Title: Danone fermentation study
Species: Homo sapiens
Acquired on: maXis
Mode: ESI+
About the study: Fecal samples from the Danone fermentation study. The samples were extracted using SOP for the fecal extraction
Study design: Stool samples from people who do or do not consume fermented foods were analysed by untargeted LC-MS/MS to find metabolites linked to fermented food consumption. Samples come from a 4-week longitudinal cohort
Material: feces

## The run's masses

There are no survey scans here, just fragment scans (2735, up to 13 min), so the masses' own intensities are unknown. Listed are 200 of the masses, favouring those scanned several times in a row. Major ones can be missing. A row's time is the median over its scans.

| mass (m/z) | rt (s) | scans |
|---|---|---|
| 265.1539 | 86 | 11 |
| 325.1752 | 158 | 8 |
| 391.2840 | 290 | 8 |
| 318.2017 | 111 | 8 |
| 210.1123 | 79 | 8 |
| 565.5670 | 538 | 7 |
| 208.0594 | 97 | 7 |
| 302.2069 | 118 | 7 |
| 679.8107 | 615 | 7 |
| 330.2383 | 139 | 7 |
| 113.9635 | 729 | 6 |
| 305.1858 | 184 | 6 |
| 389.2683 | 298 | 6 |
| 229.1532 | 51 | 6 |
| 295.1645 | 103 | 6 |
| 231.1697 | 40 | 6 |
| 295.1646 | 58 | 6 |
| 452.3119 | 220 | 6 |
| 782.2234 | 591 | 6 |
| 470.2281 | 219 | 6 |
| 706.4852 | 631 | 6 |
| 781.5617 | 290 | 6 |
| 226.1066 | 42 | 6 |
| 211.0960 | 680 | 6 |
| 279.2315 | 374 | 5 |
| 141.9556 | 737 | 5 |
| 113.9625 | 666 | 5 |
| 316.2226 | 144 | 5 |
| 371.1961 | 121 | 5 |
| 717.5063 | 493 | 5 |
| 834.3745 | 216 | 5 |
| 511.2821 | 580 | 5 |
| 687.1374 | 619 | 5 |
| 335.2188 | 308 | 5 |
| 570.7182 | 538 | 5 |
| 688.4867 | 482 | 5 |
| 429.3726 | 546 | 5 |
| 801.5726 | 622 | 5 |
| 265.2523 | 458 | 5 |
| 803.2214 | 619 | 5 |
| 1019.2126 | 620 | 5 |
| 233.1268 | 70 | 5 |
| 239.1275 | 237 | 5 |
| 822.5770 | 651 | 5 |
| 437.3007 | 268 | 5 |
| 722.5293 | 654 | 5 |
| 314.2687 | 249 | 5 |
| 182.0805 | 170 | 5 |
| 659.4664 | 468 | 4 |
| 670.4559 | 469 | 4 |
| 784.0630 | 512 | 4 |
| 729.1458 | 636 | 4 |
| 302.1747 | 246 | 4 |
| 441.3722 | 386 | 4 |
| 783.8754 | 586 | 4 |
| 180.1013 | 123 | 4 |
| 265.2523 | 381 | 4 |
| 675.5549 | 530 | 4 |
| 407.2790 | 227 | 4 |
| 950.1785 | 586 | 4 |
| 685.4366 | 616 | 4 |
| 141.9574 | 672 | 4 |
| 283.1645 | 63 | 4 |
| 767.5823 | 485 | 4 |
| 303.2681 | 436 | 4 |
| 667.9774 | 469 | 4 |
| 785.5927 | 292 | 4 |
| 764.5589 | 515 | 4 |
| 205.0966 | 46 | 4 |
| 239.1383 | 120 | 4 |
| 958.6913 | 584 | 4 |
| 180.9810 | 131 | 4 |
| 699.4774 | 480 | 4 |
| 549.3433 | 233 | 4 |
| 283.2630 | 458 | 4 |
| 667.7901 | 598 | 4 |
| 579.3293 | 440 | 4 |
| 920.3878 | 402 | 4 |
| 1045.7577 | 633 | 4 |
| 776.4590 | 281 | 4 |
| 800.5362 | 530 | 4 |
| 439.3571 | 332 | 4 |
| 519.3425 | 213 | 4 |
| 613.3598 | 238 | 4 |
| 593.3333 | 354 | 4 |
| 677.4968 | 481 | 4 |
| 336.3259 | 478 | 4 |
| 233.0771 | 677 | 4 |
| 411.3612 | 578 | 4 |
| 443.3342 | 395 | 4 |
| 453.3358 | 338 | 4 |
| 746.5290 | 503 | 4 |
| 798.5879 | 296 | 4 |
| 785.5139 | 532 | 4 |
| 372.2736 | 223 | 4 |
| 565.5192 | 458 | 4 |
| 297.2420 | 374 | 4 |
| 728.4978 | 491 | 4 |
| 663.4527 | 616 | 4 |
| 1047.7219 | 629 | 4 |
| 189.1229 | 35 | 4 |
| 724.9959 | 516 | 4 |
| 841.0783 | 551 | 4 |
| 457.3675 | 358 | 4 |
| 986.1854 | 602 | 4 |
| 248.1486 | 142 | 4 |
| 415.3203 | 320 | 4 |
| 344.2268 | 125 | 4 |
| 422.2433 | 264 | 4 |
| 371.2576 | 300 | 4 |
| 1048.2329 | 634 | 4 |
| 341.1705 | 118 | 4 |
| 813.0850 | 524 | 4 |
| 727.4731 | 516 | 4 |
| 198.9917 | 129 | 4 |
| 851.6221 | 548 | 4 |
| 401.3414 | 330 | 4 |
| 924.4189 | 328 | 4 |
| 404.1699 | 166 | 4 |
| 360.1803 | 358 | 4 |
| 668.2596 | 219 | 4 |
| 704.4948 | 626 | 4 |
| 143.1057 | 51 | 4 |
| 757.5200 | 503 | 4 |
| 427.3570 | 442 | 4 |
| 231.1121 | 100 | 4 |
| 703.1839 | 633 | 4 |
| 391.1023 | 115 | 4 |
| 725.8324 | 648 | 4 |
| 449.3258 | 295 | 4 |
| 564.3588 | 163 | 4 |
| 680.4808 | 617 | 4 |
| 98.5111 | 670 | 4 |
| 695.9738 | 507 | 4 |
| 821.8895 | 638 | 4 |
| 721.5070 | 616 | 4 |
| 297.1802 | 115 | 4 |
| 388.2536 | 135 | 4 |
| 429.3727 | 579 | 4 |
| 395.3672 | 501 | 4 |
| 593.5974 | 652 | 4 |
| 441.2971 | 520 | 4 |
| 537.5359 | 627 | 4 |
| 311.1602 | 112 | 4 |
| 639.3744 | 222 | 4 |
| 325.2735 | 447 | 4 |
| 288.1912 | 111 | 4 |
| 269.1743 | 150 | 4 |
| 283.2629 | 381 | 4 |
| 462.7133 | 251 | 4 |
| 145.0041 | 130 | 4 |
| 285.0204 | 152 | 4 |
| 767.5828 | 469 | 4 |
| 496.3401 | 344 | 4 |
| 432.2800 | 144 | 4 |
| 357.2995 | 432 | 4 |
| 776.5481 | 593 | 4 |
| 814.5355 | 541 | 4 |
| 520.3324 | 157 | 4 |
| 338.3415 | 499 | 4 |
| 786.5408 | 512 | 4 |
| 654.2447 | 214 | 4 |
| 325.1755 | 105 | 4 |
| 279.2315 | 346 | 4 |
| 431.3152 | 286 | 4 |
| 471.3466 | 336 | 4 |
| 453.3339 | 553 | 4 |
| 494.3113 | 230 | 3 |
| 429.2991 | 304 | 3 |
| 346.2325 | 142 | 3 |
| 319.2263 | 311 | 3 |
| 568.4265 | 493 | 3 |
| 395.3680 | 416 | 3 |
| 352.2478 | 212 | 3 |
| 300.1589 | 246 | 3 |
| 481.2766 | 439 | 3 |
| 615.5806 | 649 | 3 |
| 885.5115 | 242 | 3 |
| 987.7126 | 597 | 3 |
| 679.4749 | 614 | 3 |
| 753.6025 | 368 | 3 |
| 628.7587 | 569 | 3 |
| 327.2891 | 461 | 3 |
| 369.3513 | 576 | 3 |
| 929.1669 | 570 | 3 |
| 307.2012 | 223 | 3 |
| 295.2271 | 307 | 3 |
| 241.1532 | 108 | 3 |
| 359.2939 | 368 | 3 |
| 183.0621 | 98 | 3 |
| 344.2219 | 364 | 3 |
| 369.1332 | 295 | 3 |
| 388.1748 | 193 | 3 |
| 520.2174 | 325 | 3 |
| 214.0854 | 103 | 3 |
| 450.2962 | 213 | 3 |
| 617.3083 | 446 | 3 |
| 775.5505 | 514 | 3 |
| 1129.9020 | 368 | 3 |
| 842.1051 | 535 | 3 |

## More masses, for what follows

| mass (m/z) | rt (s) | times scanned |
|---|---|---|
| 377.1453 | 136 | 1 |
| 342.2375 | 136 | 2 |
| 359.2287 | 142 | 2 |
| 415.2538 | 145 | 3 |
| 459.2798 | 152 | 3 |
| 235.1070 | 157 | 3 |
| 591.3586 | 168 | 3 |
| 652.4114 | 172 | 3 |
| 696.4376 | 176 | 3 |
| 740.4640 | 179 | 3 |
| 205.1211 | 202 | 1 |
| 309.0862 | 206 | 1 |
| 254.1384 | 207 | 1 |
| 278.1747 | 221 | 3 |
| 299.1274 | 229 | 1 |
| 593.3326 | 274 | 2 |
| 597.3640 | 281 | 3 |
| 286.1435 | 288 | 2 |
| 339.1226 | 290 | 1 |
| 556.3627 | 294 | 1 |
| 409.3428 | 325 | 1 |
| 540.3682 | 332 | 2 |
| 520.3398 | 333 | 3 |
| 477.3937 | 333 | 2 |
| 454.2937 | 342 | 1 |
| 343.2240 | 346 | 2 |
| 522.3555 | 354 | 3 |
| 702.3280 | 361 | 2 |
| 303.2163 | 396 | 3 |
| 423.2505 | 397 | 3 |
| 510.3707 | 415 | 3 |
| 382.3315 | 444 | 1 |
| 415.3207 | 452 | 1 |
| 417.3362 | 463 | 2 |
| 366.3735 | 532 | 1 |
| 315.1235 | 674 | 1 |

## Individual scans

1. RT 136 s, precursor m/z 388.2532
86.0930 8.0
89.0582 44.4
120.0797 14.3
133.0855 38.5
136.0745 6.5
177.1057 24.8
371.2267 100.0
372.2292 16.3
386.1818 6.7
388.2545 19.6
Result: Likely Octaethylene glycol, OCCOCCOCCOCCOCCOCCOCCOCCO (C16H34O9, [M+NH4]+). This scan alone may not settle the call. (p = 0.78).
Possible structures for C16H34O9 [M+NH4]+ (probability): Octaethylene glycol, OCCOCCOCCOCCOCCOCCOCCOCCO, p=0.78; none of these, p=0.22

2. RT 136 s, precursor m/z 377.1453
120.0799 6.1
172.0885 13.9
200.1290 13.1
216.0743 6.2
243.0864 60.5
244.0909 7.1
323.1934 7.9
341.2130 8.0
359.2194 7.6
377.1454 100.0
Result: [M+H]+ of C17H20N4O6; best candidate, uncertain: Riboflavin, Cc1cc2nc3c(=O)[nH]c(=O)nc-3n(CC(O)C(O)C(O)CO)c2cc1C. (p = 0.56). Likely class: Pteridines and derivatives.
Possible structures for C17H20N4O6 [M+H]+ (probability): Riboflavin, Cc1cc2nc3c(=O)[nH]c(=O)nc-3n(CC(O)C(O)C(O)CO)c2cc1C, p=0.56; Cc1ccc2c(nc3c(=O)[nH]c(=O)nc-3n2CC(O)C(O)C(O)CO)c1C, p=0.07; none of these, p=0.37

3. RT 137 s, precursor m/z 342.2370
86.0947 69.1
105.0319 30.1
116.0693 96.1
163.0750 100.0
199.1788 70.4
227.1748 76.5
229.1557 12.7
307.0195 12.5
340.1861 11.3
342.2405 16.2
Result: [M+H]+ of C17H31N3O4; a weak lead is Ile-Ile-Pro, CCC(C)C(N)C(=O)NC(C(=O)N1CCCC1C(=O)O)C(C)CC or something close to it. (p = 0.52).
Possible structures for C17H31N3O4 [M+H]+ (probability): Ile-Ile-Pro, CCC(C)C(N)C(=O)NC(C(=O)N1CCCC1C(=O)O)C(C)CC, p=0.06; Ile-Leu-Pro, CCC(C)C(N)C(=O)NC(CC(C)C)C(=O)N1CCCC1C(=O)O, p=0.04; none of these, p=0.90

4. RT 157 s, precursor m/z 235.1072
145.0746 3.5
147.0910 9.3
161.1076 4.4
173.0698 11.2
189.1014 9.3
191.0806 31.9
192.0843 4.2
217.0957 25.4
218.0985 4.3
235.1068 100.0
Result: Neutral losses: H2O to 217.0957, CH2O2 to 189.1014. [M+H]+ of C12H14N2O3; best candidate, uncertain: 4-(2-hydroxyethyl)-6,7-dimethyl-1H-quinoxaline-2,3-dione, Cc1cc2[nH]c(=O)c(=O)n(CCO)c2cc1C. (p = 0.58).
Possible structures for C12H14N2O3 [M+H]+ (probability): 4-(2-hydroxyethyl)-6,7-dimethyl-1H-quinoxaline-2,3-dione, Cc1cc2[nH]c(=O)c(=O)n(CCO)c2cc1C, p=0.58; none of these, p=0.42

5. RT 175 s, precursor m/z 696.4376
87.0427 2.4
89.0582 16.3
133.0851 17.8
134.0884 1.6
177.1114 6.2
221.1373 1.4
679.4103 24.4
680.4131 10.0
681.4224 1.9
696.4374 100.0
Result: Likely HO-PEG15-OH, OCCOCCOCCOCCOCCOCCOCCOCCOCCOCCOCCOCCOCCOCCOCCO (C30H62O16, [M+NH4]+).

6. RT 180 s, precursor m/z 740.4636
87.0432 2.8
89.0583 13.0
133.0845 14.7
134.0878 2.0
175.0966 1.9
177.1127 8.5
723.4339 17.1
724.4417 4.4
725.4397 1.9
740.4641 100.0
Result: Neutral losses: NH3 to 723.4339. Likely HO-PEG16-OH, OCCOCCOCCOCCOCCOCCOCCOCCOCCOCCOCCOCCOCCOCCOCCOCCO (C32H66O17, [M+NH4]+). This scan alone may not settle the call. (p = 0.73).
Possible structures for C32H66O17 [M+NH4]+ (probability): HO-PEG16-OH, OCCOCCOCCOCCOCCOCCOCCOCCOCCOCCOCCOCCOCCOCCOCCOCCO, p=0.73; none of these, p=0.27

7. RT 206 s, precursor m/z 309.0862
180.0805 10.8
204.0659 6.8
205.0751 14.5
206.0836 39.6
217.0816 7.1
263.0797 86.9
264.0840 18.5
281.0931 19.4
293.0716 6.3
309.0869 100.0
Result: Neutral losses: CH2O2 to 263.0797. Likely Flazin, O=C(O)c1cc2c([nH]c3ccccc32)c(-c2ccc(CO)o2)n1 (C17H12N2O4, [M+H]+). (p = 0.77). Likely class: Harmala alkaloids.
Possible structures for C17H12N2O4 [M+H]+ (probability): Flazin, O=C(O)c1cc2c([nH]c3ccccc32)c(-c2ccc(CO)o2)n1, p=0.77; none of these, p=0.23

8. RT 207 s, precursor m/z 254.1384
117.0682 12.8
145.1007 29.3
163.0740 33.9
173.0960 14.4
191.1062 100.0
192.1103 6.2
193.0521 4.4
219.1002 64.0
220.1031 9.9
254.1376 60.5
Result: C13H16O4, seen as [M+NH4]+; assigned to Ibuprofen carboxy acid, CC(Cc1ccc(C(C)C(=O)O)cc1)C(=O)O. (p = 0.96). Likely class: Phenylpropanoic acids.
Possible structures for C13H16O4 [M+NH4]+ (probability): Ibuprofen carboxy acid, CC(Cc1ccc(C(C)C(=O)O)cc1)C(=O)O, p=0.96; none of these, p=0.04

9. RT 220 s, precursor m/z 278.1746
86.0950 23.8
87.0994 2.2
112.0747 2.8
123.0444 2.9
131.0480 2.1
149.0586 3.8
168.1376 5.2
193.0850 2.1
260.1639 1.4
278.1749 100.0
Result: Likely O=C(CCCCc1ccc(O)c(O)c1)N1CCCCC1 (C16H23NO3, [M+H]+). (p = 0.79). Likely class: Piperidines.
Possible structures for C16H23NO3 [M+H]+ (probability): O=C(CCCCc1ccc(O)c(O)c1)N1CCCCC1, p=0.79; none of these, p=0.21

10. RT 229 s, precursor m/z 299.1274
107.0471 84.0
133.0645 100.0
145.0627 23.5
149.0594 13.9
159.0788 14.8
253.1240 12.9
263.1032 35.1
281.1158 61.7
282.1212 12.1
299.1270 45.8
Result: Neutral losses: H2O to 281.1158. [M+H]+ of C18H18O4; best candidate, uncertain: Enterolactone, O=C1OCC(Cc2cccc(O)c2)C1Cc1cccc(O)c1.

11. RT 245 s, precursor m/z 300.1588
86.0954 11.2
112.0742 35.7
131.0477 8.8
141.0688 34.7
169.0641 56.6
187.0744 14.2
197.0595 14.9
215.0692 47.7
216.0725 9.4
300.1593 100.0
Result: [M+H]+ of C18H21NO3; best candidate, uncertain: O=C(C=CC=CC=Cc1ccc(O)c(O)c1)N1CCCCC1. (p = 0.67).
Possible structures for C18H21NO3 [M+H]+ (probability): O=C(C=CC=CC=Cc1ccc(O)c(O)c1)N1CCCCC1, p=0.67; none of these, p=0.33

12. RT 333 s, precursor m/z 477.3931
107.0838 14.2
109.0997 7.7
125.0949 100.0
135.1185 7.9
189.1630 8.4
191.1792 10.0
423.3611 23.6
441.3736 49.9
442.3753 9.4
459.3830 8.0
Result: [M+H]+ of C30H52O4; a weak lead is CC(C)(O)C1CCC(C)(C2CCC3(C)C2C(O)CC2C4(C)CCC(O)C(C)(C)C4CCC23C)O1 or something close to it. (p = 0.55)

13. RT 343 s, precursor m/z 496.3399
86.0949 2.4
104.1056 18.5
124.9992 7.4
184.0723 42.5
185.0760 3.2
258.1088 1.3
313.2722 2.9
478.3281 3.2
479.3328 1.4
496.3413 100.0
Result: Level 3: LPC 16:0 | C24H50NO7P | [M+H]+. The spectrum gives chain length, not branching or attachment site.

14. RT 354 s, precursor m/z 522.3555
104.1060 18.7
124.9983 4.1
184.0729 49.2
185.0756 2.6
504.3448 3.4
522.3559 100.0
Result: LPC 18:1, C26H52NO7P, [M+H]+; lysophosphatidylcholine by its class-specific fragments.

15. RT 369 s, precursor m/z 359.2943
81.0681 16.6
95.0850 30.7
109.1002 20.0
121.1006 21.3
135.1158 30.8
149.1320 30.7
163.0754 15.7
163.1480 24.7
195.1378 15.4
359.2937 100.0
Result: [M+H-H2O]+ of C24H40O3; best candidate, uncertain: Lithocholic acid, CC(CCC(=O)O)C1CCC2C3CCC4CC(O)CCC4(C)C3CCC12C. (p = 0.59).
Possible structures for C24H40O3 [M+H-H2O]+ (probability): Lithocholic acid, CC(CCC(=O)O)C1CCC2C3CCC4CC(O)CCC4(C)C3CCC12C, p=0.59; CC(CCC(=O)O)C1CCC2C3CCC4CCCC(O)C4(C)C3CCC12C, p=0.04; 7alpha-Hydroxy-5beta-cholan-24-oic Acid, CC(CCC(=O)O)C1CCC2C3C(O)CC4CCCCC4(C)C3CCC12C, p=0.03; none of these, p=0.34

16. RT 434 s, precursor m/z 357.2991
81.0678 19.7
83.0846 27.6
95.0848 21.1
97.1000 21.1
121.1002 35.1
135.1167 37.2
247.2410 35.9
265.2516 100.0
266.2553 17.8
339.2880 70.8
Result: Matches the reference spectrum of MG 18:1: C21H40O4, ion [M+H]+.

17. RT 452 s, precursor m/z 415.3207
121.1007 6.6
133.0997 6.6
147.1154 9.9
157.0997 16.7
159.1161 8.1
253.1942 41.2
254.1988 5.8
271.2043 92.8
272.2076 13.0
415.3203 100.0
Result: Putatively diosgenin (C27H42O3, [M+H]+): CC1CCC2(OC1)OC1CC3C4CC=C5CC(O)CCC5(C)C4CCC3(C)C1C2C. Compound class: Lipids and lipid-like molecules > Prenol lipids.

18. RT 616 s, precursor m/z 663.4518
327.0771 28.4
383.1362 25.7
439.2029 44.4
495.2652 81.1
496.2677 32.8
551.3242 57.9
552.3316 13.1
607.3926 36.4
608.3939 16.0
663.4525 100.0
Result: Putatively Tris(2,4-di-tert-butylphenyl)phosphate (C42H63O4P, [M+H]+): CC(C)(C)c1ccc(OP(=O)(Oc2ccc(C(C)(C)C)cc2C(C)(C)C)Oc2ccc(C(C)(C)C)cc2C(C)(C)C)c(C(C)(C)C)c1

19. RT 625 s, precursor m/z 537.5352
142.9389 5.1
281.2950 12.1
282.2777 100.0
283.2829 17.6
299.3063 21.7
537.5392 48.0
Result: [M+H]+ of C34H68N2O2; a weak lead is N-[2-(hexadecanoylamino)ethyl]hexadecanamide, CCCCCCCCCCCCCCCC(=O)NCCNC(=O)CCCCCCCCCCCCCCC or something close to it. This scan alone may not settle the call. (p = 0.70)

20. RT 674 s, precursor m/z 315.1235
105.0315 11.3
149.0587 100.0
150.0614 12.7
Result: Likely Diethylene glycol dibenzoate, O=C(OCCOCCOC(=O)c1ccccc1)c1ccccc1 (C18H18O5, [M+H]+). This scan alone may not settle the call. (p = 0.81).
Possible structures for C18H18O5 [M+H]+ (probability): Diethylene glycol dibenzoate, O=C(OCCOCCOC(=O)c1ccccc1)c1ccccc1, p=0.81; none of these, p=0.19

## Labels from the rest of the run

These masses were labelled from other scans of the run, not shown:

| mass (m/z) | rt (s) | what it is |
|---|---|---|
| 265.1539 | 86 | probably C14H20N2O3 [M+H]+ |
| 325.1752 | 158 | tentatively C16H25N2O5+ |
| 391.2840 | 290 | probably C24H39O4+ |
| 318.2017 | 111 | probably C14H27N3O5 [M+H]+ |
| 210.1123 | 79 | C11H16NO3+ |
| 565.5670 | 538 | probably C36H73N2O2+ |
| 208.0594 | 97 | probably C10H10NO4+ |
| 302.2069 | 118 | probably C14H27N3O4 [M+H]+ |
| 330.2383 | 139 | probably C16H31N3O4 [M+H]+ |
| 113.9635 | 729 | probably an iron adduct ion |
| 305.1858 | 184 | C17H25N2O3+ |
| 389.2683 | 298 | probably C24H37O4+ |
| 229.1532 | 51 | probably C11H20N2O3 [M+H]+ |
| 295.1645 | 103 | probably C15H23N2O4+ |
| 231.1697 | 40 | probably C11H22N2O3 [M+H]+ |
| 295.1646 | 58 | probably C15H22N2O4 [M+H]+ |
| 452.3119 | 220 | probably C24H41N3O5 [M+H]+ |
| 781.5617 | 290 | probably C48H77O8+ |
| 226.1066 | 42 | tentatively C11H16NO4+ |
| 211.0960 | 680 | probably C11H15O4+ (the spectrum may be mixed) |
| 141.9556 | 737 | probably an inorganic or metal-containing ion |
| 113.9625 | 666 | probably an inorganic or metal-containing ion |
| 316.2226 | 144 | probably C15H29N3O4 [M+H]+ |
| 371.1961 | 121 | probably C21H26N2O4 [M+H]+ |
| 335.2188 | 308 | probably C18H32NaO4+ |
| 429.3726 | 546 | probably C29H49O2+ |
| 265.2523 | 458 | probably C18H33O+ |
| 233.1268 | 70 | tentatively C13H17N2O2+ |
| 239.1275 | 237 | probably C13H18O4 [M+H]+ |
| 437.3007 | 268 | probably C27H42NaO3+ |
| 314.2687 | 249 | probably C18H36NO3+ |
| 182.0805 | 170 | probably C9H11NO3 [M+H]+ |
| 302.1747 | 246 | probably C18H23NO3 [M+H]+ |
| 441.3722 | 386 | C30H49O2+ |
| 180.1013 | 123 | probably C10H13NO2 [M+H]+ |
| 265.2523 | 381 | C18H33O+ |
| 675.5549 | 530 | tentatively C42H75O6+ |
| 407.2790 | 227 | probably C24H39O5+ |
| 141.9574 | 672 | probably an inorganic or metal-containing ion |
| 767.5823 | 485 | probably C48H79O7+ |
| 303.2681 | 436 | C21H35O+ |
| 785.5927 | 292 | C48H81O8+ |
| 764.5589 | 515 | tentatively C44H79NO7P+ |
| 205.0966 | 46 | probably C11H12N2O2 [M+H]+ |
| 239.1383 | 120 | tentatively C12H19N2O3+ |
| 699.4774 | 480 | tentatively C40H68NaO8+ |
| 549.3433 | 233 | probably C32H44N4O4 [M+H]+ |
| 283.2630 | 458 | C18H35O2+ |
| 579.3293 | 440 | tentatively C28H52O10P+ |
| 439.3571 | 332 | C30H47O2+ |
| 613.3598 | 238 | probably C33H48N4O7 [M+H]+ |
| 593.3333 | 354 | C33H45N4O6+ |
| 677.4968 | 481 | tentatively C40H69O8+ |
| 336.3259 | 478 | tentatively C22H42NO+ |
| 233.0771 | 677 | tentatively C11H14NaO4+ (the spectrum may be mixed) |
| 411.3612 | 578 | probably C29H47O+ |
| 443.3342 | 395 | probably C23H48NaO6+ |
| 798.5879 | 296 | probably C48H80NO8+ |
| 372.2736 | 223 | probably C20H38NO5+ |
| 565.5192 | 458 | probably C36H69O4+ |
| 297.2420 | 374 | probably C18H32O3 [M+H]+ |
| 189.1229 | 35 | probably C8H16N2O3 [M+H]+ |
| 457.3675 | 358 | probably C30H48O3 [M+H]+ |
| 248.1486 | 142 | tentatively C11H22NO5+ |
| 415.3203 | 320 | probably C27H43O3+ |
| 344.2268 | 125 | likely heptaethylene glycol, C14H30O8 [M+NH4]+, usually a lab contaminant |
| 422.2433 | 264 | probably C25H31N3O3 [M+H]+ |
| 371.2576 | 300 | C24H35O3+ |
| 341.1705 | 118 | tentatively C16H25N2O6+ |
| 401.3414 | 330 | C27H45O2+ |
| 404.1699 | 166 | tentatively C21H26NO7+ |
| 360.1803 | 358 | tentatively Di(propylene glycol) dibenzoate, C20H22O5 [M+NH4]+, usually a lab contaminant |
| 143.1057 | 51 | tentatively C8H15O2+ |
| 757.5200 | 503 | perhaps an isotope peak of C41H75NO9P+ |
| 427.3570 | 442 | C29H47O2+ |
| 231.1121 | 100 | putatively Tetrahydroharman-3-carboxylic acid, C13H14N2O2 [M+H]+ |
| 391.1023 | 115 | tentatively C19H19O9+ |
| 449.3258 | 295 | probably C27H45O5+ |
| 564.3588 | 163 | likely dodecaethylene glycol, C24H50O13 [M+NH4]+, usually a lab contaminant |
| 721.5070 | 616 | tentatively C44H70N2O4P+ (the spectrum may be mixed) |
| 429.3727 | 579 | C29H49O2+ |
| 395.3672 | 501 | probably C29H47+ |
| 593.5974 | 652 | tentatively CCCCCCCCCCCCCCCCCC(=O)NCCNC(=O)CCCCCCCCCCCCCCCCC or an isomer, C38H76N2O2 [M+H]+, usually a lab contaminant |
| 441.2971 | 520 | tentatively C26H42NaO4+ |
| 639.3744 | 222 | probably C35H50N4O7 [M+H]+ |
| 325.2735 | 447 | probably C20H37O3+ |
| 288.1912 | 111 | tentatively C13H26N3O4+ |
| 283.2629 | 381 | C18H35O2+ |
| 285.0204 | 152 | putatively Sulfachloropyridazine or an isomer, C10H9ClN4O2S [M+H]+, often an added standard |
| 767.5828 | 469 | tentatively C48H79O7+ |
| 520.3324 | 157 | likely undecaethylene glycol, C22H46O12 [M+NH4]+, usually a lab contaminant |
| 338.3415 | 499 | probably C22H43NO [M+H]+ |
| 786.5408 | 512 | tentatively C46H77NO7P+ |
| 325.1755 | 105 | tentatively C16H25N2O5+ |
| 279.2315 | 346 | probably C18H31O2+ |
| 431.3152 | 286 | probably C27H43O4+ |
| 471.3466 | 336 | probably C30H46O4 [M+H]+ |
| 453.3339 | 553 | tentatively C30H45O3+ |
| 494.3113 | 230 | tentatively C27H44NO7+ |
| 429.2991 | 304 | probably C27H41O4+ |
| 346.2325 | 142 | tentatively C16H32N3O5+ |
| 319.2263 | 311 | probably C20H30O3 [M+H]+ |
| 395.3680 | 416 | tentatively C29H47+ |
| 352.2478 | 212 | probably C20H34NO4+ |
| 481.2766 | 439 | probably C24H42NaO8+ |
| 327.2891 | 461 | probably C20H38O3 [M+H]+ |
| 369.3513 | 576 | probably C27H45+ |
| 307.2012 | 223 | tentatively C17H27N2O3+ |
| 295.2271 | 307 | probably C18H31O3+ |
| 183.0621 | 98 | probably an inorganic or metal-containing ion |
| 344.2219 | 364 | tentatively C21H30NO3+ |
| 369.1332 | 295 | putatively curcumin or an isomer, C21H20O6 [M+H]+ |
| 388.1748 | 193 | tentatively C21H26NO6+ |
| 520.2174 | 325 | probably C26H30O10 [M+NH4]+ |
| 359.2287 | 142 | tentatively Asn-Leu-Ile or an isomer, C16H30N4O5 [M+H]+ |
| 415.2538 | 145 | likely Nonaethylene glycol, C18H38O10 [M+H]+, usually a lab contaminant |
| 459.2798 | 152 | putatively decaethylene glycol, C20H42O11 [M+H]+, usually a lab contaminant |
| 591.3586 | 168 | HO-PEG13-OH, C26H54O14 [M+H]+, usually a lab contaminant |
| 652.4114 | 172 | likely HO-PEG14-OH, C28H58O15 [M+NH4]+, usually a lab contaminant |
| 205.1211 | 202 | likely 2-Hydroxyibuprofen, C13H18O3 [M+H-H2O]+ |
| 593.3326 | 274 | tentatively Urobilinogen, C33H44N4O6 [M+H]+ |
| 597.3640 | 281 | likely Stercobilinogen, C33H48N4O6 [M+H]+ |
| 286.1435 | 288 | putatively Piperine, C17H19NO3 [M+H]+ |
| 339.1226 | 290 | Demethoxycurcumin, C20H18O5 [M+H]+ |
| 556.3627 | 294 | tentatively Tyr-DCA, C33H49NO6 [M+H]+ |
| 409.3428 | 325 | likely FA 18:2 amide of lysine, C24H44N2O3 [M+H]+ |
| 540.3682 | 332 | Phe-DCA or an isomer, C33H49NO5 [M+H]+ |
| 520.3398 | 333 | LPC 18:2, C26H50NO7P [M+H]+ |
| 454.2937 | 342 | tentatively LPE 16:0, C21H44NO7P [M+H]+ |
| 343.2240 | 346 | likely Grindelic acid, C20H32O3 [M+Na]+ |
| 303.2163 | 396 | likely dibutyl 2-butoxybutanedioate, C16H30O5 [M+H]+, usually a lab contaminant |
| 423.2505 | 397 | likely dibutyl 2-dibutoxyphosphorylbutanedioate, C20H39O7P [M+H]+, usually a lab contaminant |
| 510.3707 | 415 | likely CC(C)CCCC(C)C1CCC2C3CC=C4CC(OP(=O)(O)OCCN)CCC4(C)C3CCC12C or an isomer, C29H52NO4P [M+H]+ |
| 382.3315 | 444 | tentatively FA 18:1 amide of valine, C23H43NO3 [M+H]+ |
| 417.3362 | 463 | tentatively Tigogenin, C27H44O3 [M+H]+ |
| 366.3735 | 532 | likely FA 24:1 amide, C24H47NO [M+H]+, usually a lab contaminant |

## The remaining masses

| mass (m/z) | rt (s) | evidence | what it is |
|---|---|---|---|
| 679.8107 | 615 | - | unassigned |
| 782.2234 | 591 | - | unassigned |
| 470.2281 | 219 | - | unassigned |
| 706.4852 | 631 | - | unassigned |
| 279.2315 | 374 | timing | probably [M+H-H2O]+ of the molecule that gives 297.2420 (C18H32O3) |
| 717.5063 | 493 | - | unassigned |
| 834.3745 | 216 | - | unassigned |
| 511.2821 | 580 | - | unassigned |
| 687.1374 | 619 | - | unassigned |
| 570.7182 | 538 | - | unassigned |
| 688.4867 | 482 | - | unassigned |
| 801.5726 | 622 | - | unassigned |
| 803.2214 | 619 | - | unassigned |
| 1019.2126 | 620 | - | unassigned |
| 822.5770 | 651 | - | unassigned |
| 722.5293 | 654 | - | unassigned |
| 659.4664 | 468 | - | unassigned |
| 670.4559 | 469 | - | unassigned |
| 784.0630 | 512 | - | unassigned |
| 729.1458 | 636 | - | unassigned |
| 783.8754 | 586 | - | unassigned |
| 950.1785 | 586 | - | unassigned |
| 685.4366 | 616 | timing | probably [M+Na]+ of the molecule that gives 663.4527 (putatively Tris(2,4-di-tert-butylphenyl)phosphate), usually a lab contaminant |
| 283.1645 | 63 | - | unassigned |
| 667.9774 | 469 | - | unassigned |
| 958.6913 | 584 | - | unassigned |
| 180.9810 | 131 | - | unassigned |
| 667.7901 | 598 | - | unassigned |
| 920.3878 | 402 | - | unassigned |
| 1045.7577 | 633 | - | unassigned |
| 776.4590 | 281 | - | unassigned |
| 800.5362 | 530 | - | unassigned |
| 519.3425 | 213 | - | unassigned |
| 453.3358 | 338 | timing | probably [M+H-H2O]+ of the molecule that gives 471.3466 (C30H46O4) |
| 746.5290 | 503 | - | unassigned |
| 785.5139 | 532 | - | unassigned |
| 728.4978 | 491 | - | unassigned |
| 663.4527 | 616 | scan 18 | putatively Tris(2,4-di-tert-butylphenyl)phosphate, C42H63O4P [M+H]+, usually a lab contaminant |
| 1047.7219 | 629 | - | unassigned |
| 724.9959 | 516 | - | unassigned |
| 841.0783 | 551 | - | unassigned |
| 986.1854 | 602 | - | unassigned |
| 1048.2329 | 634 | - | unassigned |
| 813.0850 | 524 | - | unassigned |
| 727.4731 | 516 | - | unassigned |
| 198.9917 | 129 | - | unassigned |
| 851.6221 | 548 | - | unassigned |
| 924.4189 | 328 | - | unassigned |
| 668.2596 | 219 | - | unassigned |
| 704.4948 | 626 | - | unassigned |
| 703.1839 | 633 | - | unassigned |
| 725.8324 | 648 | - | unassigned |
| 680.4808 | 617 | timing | probably [M+NH4]+ of the molecule that gives 663.4527 (putatively Tris(2,4-di-tert-butylphenyl)phosphate), usually a lab contaminant |
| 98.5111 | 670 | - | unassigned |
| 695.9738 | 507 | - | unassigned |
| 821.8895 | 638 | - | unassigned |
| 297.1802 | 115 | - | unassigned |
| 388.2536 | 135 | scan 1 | likely Octaethylene glycol, C16H34O9 [M+NH4]+, usually a lab contaminant |
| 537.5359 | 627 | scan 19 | tentatively N-[2-(hexadecanoylamino)ethyl]hexadecanamide or an isomer, C34H68N2O2 [M+H]+, usually a lab contaminant |
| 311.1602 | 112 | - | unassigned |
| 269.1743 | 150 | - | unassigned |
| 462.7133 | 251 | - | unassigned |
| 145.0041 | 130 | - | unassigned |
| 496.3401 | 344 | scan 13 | LPC 16:0, C24H50NO7P [M+H]+ |
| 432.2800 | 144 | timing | probably [M+NH4]+ of the molecule that gives 415.2538 (likely Nonaethylene glycol), usually a lab contaminant |
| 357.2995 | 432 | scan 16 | putatively MG 18:1, C21H40O4 [M+H]+ |
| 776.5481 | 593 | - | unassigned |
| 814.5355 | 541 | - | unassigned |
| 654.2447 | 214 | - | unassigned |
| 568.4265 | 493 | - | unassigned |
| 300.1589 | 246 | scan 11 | tentatively O=C(C=CC=CC=Cc1ccc(O)c(O)c1)N1CCCCC1, C18H21NO3 [M+H]+ |
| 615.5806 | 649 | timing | probably [M+Na]+ of the molecule that gives 593.5974 (C38H76N2O2), usually a lab contaminant |
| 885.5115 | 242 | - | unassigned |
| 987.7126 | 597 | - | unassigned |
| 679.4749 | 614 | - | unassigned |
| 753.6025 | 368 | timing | probably [2M+H]+ of the molecule that gives 359.2939 (tentatively Lithocholic acid) |
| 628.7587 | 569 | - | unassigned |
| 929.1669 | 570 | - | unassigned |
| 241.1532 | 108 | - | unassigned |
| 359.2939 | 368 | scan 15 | tentatively Lithocholic acid, C24H40O3 [M+H-H2O]+ |
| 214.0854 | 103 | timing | probably [M+H-NH3]+ of the molecule that gives 231.1121 (putatively Tetrahydroharman-3-carboxylic acid) |
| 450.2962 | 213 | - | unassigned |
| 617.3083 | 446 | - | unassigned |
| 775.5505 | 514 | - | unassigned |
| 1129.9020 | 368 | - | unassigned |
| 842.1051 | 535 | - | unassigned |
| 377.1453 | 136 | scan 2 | tentatively Riboflavin, C17H20N4O6 [M+H]+ |
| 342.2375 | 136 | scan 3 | tentatively Ile-Ile-Pro or an isomer, C17H31N3O4 [M+H]+ |
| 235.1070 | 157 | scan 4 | tentatively 4-(2-hydroxyethyl)-6,7-dimethyl-1H-quinoxaline-2,3-dione, C12H14N2O3 [M+H]+ |
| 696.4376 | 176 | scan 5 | likely HO-PEG15-OH, C30H62O16 [M+NH4]+, usually a lab contaminant |
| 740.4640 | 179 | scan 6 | likely HO-PEG16-OH, C32H66O17 [M+NH4]+, usually a lab contaminant |
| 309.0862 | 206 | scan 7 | likely Flazin, C17H12N2O4 [M+H]+ |
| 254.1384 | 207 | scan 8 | Ibuprofen carboxy acid, C13H16O4 [M+NH4]+ |
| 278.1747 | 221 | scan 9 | likely O=C(CCCCc1ccc(O)c(O)c1)N1CCCCC1, C16H23NO3 [M+H]+ |
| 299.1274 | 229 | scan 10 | tentatively Enterolactone, C18H18O4 [M+H]+ |
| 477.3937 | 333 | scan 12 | tentatively CC(C)(O)C1CCC(C)(C2CCC3(C)C2C(O)CC2C4(C)CCC(O)C(C)(C)C4CCC23C)O1 or an isomer, C30H52O4 [M+H]+ |
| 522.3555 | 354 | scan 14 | LPC 18:1, C26H52NO7P [M+H]+ |
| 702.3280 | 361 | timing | probably [2M+NH4]+ of the molecule that gives 360.1803 (tentatively Di(propylene glycol) dibenzoate), usually a lab contaminant |
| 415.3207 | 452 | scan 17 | putatively diosgenin, C27H42O3 [M+H]+ |
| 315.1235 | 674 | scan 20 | likely Diethylene glycol dibenzoate, C18H18O5 [M+H]+, usually a lab contaminant |

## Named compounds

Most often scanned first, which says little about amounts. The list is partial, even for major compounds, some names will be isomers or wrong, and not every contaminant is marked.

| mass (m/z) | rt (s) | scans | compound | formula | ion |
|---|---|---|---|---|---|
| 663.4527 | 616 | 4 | putatively Tris(2,4-di-tert-butylphenyl)phosphate, usually a lab contaminant | C42H63O4P | [M+H]+ |
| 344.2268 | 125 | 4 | likely heptaethylene glycol, usually a lab contaminant | C14H30O8 | [M+NH4]+ |
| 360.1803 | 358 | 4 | tentatively Di(propylene glycol) dibenzoate, usually a lab contaminant | C20H22O5 | [M+NH4]+ |
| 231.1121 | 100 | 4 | putatively Tetrahydroharman-3-carboxylic acid | C13H14N2O2 | [M+H]+ |
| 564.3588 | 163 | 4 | likely dodecaethylene glycol, usually a lab contaminant | C24H50O13 | [M+NH4]+ |
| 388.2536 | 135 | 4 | likely Octaethylene glycol, usually a lab contaminant | C16H34O9 | [M+NH4]+ |
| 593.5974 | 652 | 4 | tentatively CCCCCCCCCCCCCCCCCC(=O)NCCNC(=O)CCCCCCCCCCCCCCCCC or an isomer, usually a lab contaminant | C38H76N2O2 | [M+H]+ |
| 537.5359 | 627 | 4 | tentatively N-[2-(hexadecanoylamino)ethyl]hexadecanamide or an isomer, usually a lab contaminant | C34H68N2O2 | [M+H]+ |
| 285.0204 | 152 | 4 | putatively Sulfachloropyridazine or an isomer, often an added standard | C10H9ClN4O2S | [M+H]+ |
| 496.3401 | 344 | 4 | LPC 16:0 | C24H50NO7P | [M+H]+ |
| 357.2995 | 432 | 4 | putatively MG 18:1 | C21H40O4 | [M+H]+ |
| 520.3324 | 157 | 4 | likely undecaethylene glycol, usually a lab contaminant | C22H46O12 | [M+NH4]+ |
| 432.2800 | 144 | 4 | likely Nonaethylene glycol, usually a lab contaminant | C18H38O10 | probably [M+NH4]+ |
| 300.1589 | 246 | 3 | tentatively O=C(C=CC=CC=Cc1ccc(O)c(O)c1)N1CCCCC1 | C18H21NO3 | [M+H]+ |
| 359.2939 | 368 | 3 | tentatively Lithocholic acid | C24H40O3 | [M+H-H2O]+ |
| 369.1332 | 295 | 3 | putatively curcumin or an isomer | C21H20O6 | [M+H]+ |
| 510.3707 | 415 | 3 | likely CC(C)CCCC(C)C1CCC2C3CC=C4CC(OP(=O)(O)OCCN)CCC4(C)C3CCC12C or an isomer | C29H52NO4P | [M+H]+ |
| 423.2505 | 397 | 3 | likely dibutyl 2-dibutoxyphosphorylbutanedioate, usually a lab contaminant | C20H39O7P | [M+H]+ |
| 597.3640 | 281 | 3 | likely Stercobilinogen | C33H48N4O6 | [M+H]+ |
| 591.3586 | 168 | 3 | HO-PEG13-OH, usually a lab contaminant | C26H54O14 | [M+H]+ |
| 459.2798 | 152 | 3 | putatively decaethylene glycol, usually a lab contaminant | C20H42O11 | [M+H]+ |
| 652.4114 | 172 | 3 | likely HO-PEG14-OH, usually a lab contaminant | C28H58O15 | [M+NH4]+ |
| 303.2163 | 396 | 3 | likely dibutyl 2-butoxybutanedioate, usually a lab contaminant | C16H30O5 | [M+H]+ |
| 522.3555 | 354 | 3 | LPC 18:1 | C26H52NO7P | [M+H]+ |
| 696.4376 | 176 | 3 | likely HO-PEG15-OH, usually a lab contaminant | C30H62O16 | [M+NH4]+ |
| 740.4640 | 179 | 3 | likely HO-PEG16-OH, usually a lab contaminant | C32H66O17 | [M+NH4]+ |
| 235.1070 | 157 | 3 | tentatively 4-(2-hydroxyethyl)-6,7-dimethyl-1H-quinoxaline-2,3-dione | C12H14N2O3 | [M+H]+ |
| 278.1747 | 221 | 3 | likely O=C(CCCCc1ccc(O)c(O)c1)N1CCCCC1 | C16H23NO3 | [M+H]+ |
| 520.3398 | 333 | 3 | LPC 18:2 | C26H50NO7P | [M+H]+ |
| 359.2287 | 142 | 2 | tentatively Asn-Leu-Ile or an isomer | C16H30N4O5 | [M+H]+ |
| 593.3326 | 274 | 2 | tentatively Urobilinogen | C33H44N4O6 | [M+H]+ |
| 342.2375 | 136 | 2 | tentatively Ile-Ile-Pro or an isomer | C17H31N3O4 | [M+H]+ |
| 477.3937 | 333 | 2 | tentatively CC(C)(O)C1CCC(C)(C2CCC3(C)C2C(O)CC2C4(C)CCC(O)C(C)(C)C4CCC23C)O1 or an isomer | C30H52O4 | [M+H]+ |
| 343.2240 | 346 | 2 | likely Grindelic acid | C20H32O3 | [M+Na]+ |
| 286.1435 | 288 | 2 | putatively Piperine | C17H19NO3 | [M+H]+ |
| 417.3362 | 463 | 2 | tentatively Tigogenin | C27H44O3 | [M+H]+ |
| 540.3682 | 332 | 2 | Phe-DCA or an isomer | C33H49NO5 | [M+H]+ |
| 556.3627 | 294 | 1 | tentatively Tyr-DCA | C33H49NO6 | [M+H]+ |
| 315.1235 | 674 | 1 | likely Diethylene glycol dibenzoate, usually a lab contaminant | C18H18O5 | [M+H]+ |
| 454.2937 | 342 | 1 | tentatively LPE 16:0 | C21H44NO7P | [M+H]+ |
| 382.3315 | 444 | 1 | tentatively FA 18:1 amide of valine | C23H43NO3 | [M+H]+ |
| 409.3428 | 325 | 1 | likely FA 18:2 amide of lysine | C24H44N2O3 | [M+H]+ |
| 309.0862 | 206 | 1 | likely Flazin | C17H12N2O4 | [M+H]+ |
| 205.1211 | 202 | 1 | likely 2-Hydroxyibuprofen | C13H18O3 | [M+H-H2O]+ |
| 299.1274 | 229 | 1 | tentatively Enterolactone | C18H18O4 | [M+H]+ |
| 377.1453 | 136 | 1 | tentatively Riboflavin | C17H20N4O6 | [M+H]+ |
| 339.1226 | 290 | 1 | Demethoxycurcumin | C20H18O5 | [M+H]+ |
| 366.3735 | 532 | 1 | likely FA 24:1 amide, usually a lab contaminant | C24H47NO | [M+H]+ |
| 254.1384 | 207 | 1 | Ibuprofen carboxy acid | C13H16O4 | [M+NH4]+ |
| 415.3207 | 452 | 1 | putatively diosgenin | C27H42O3 | [M+H]+ |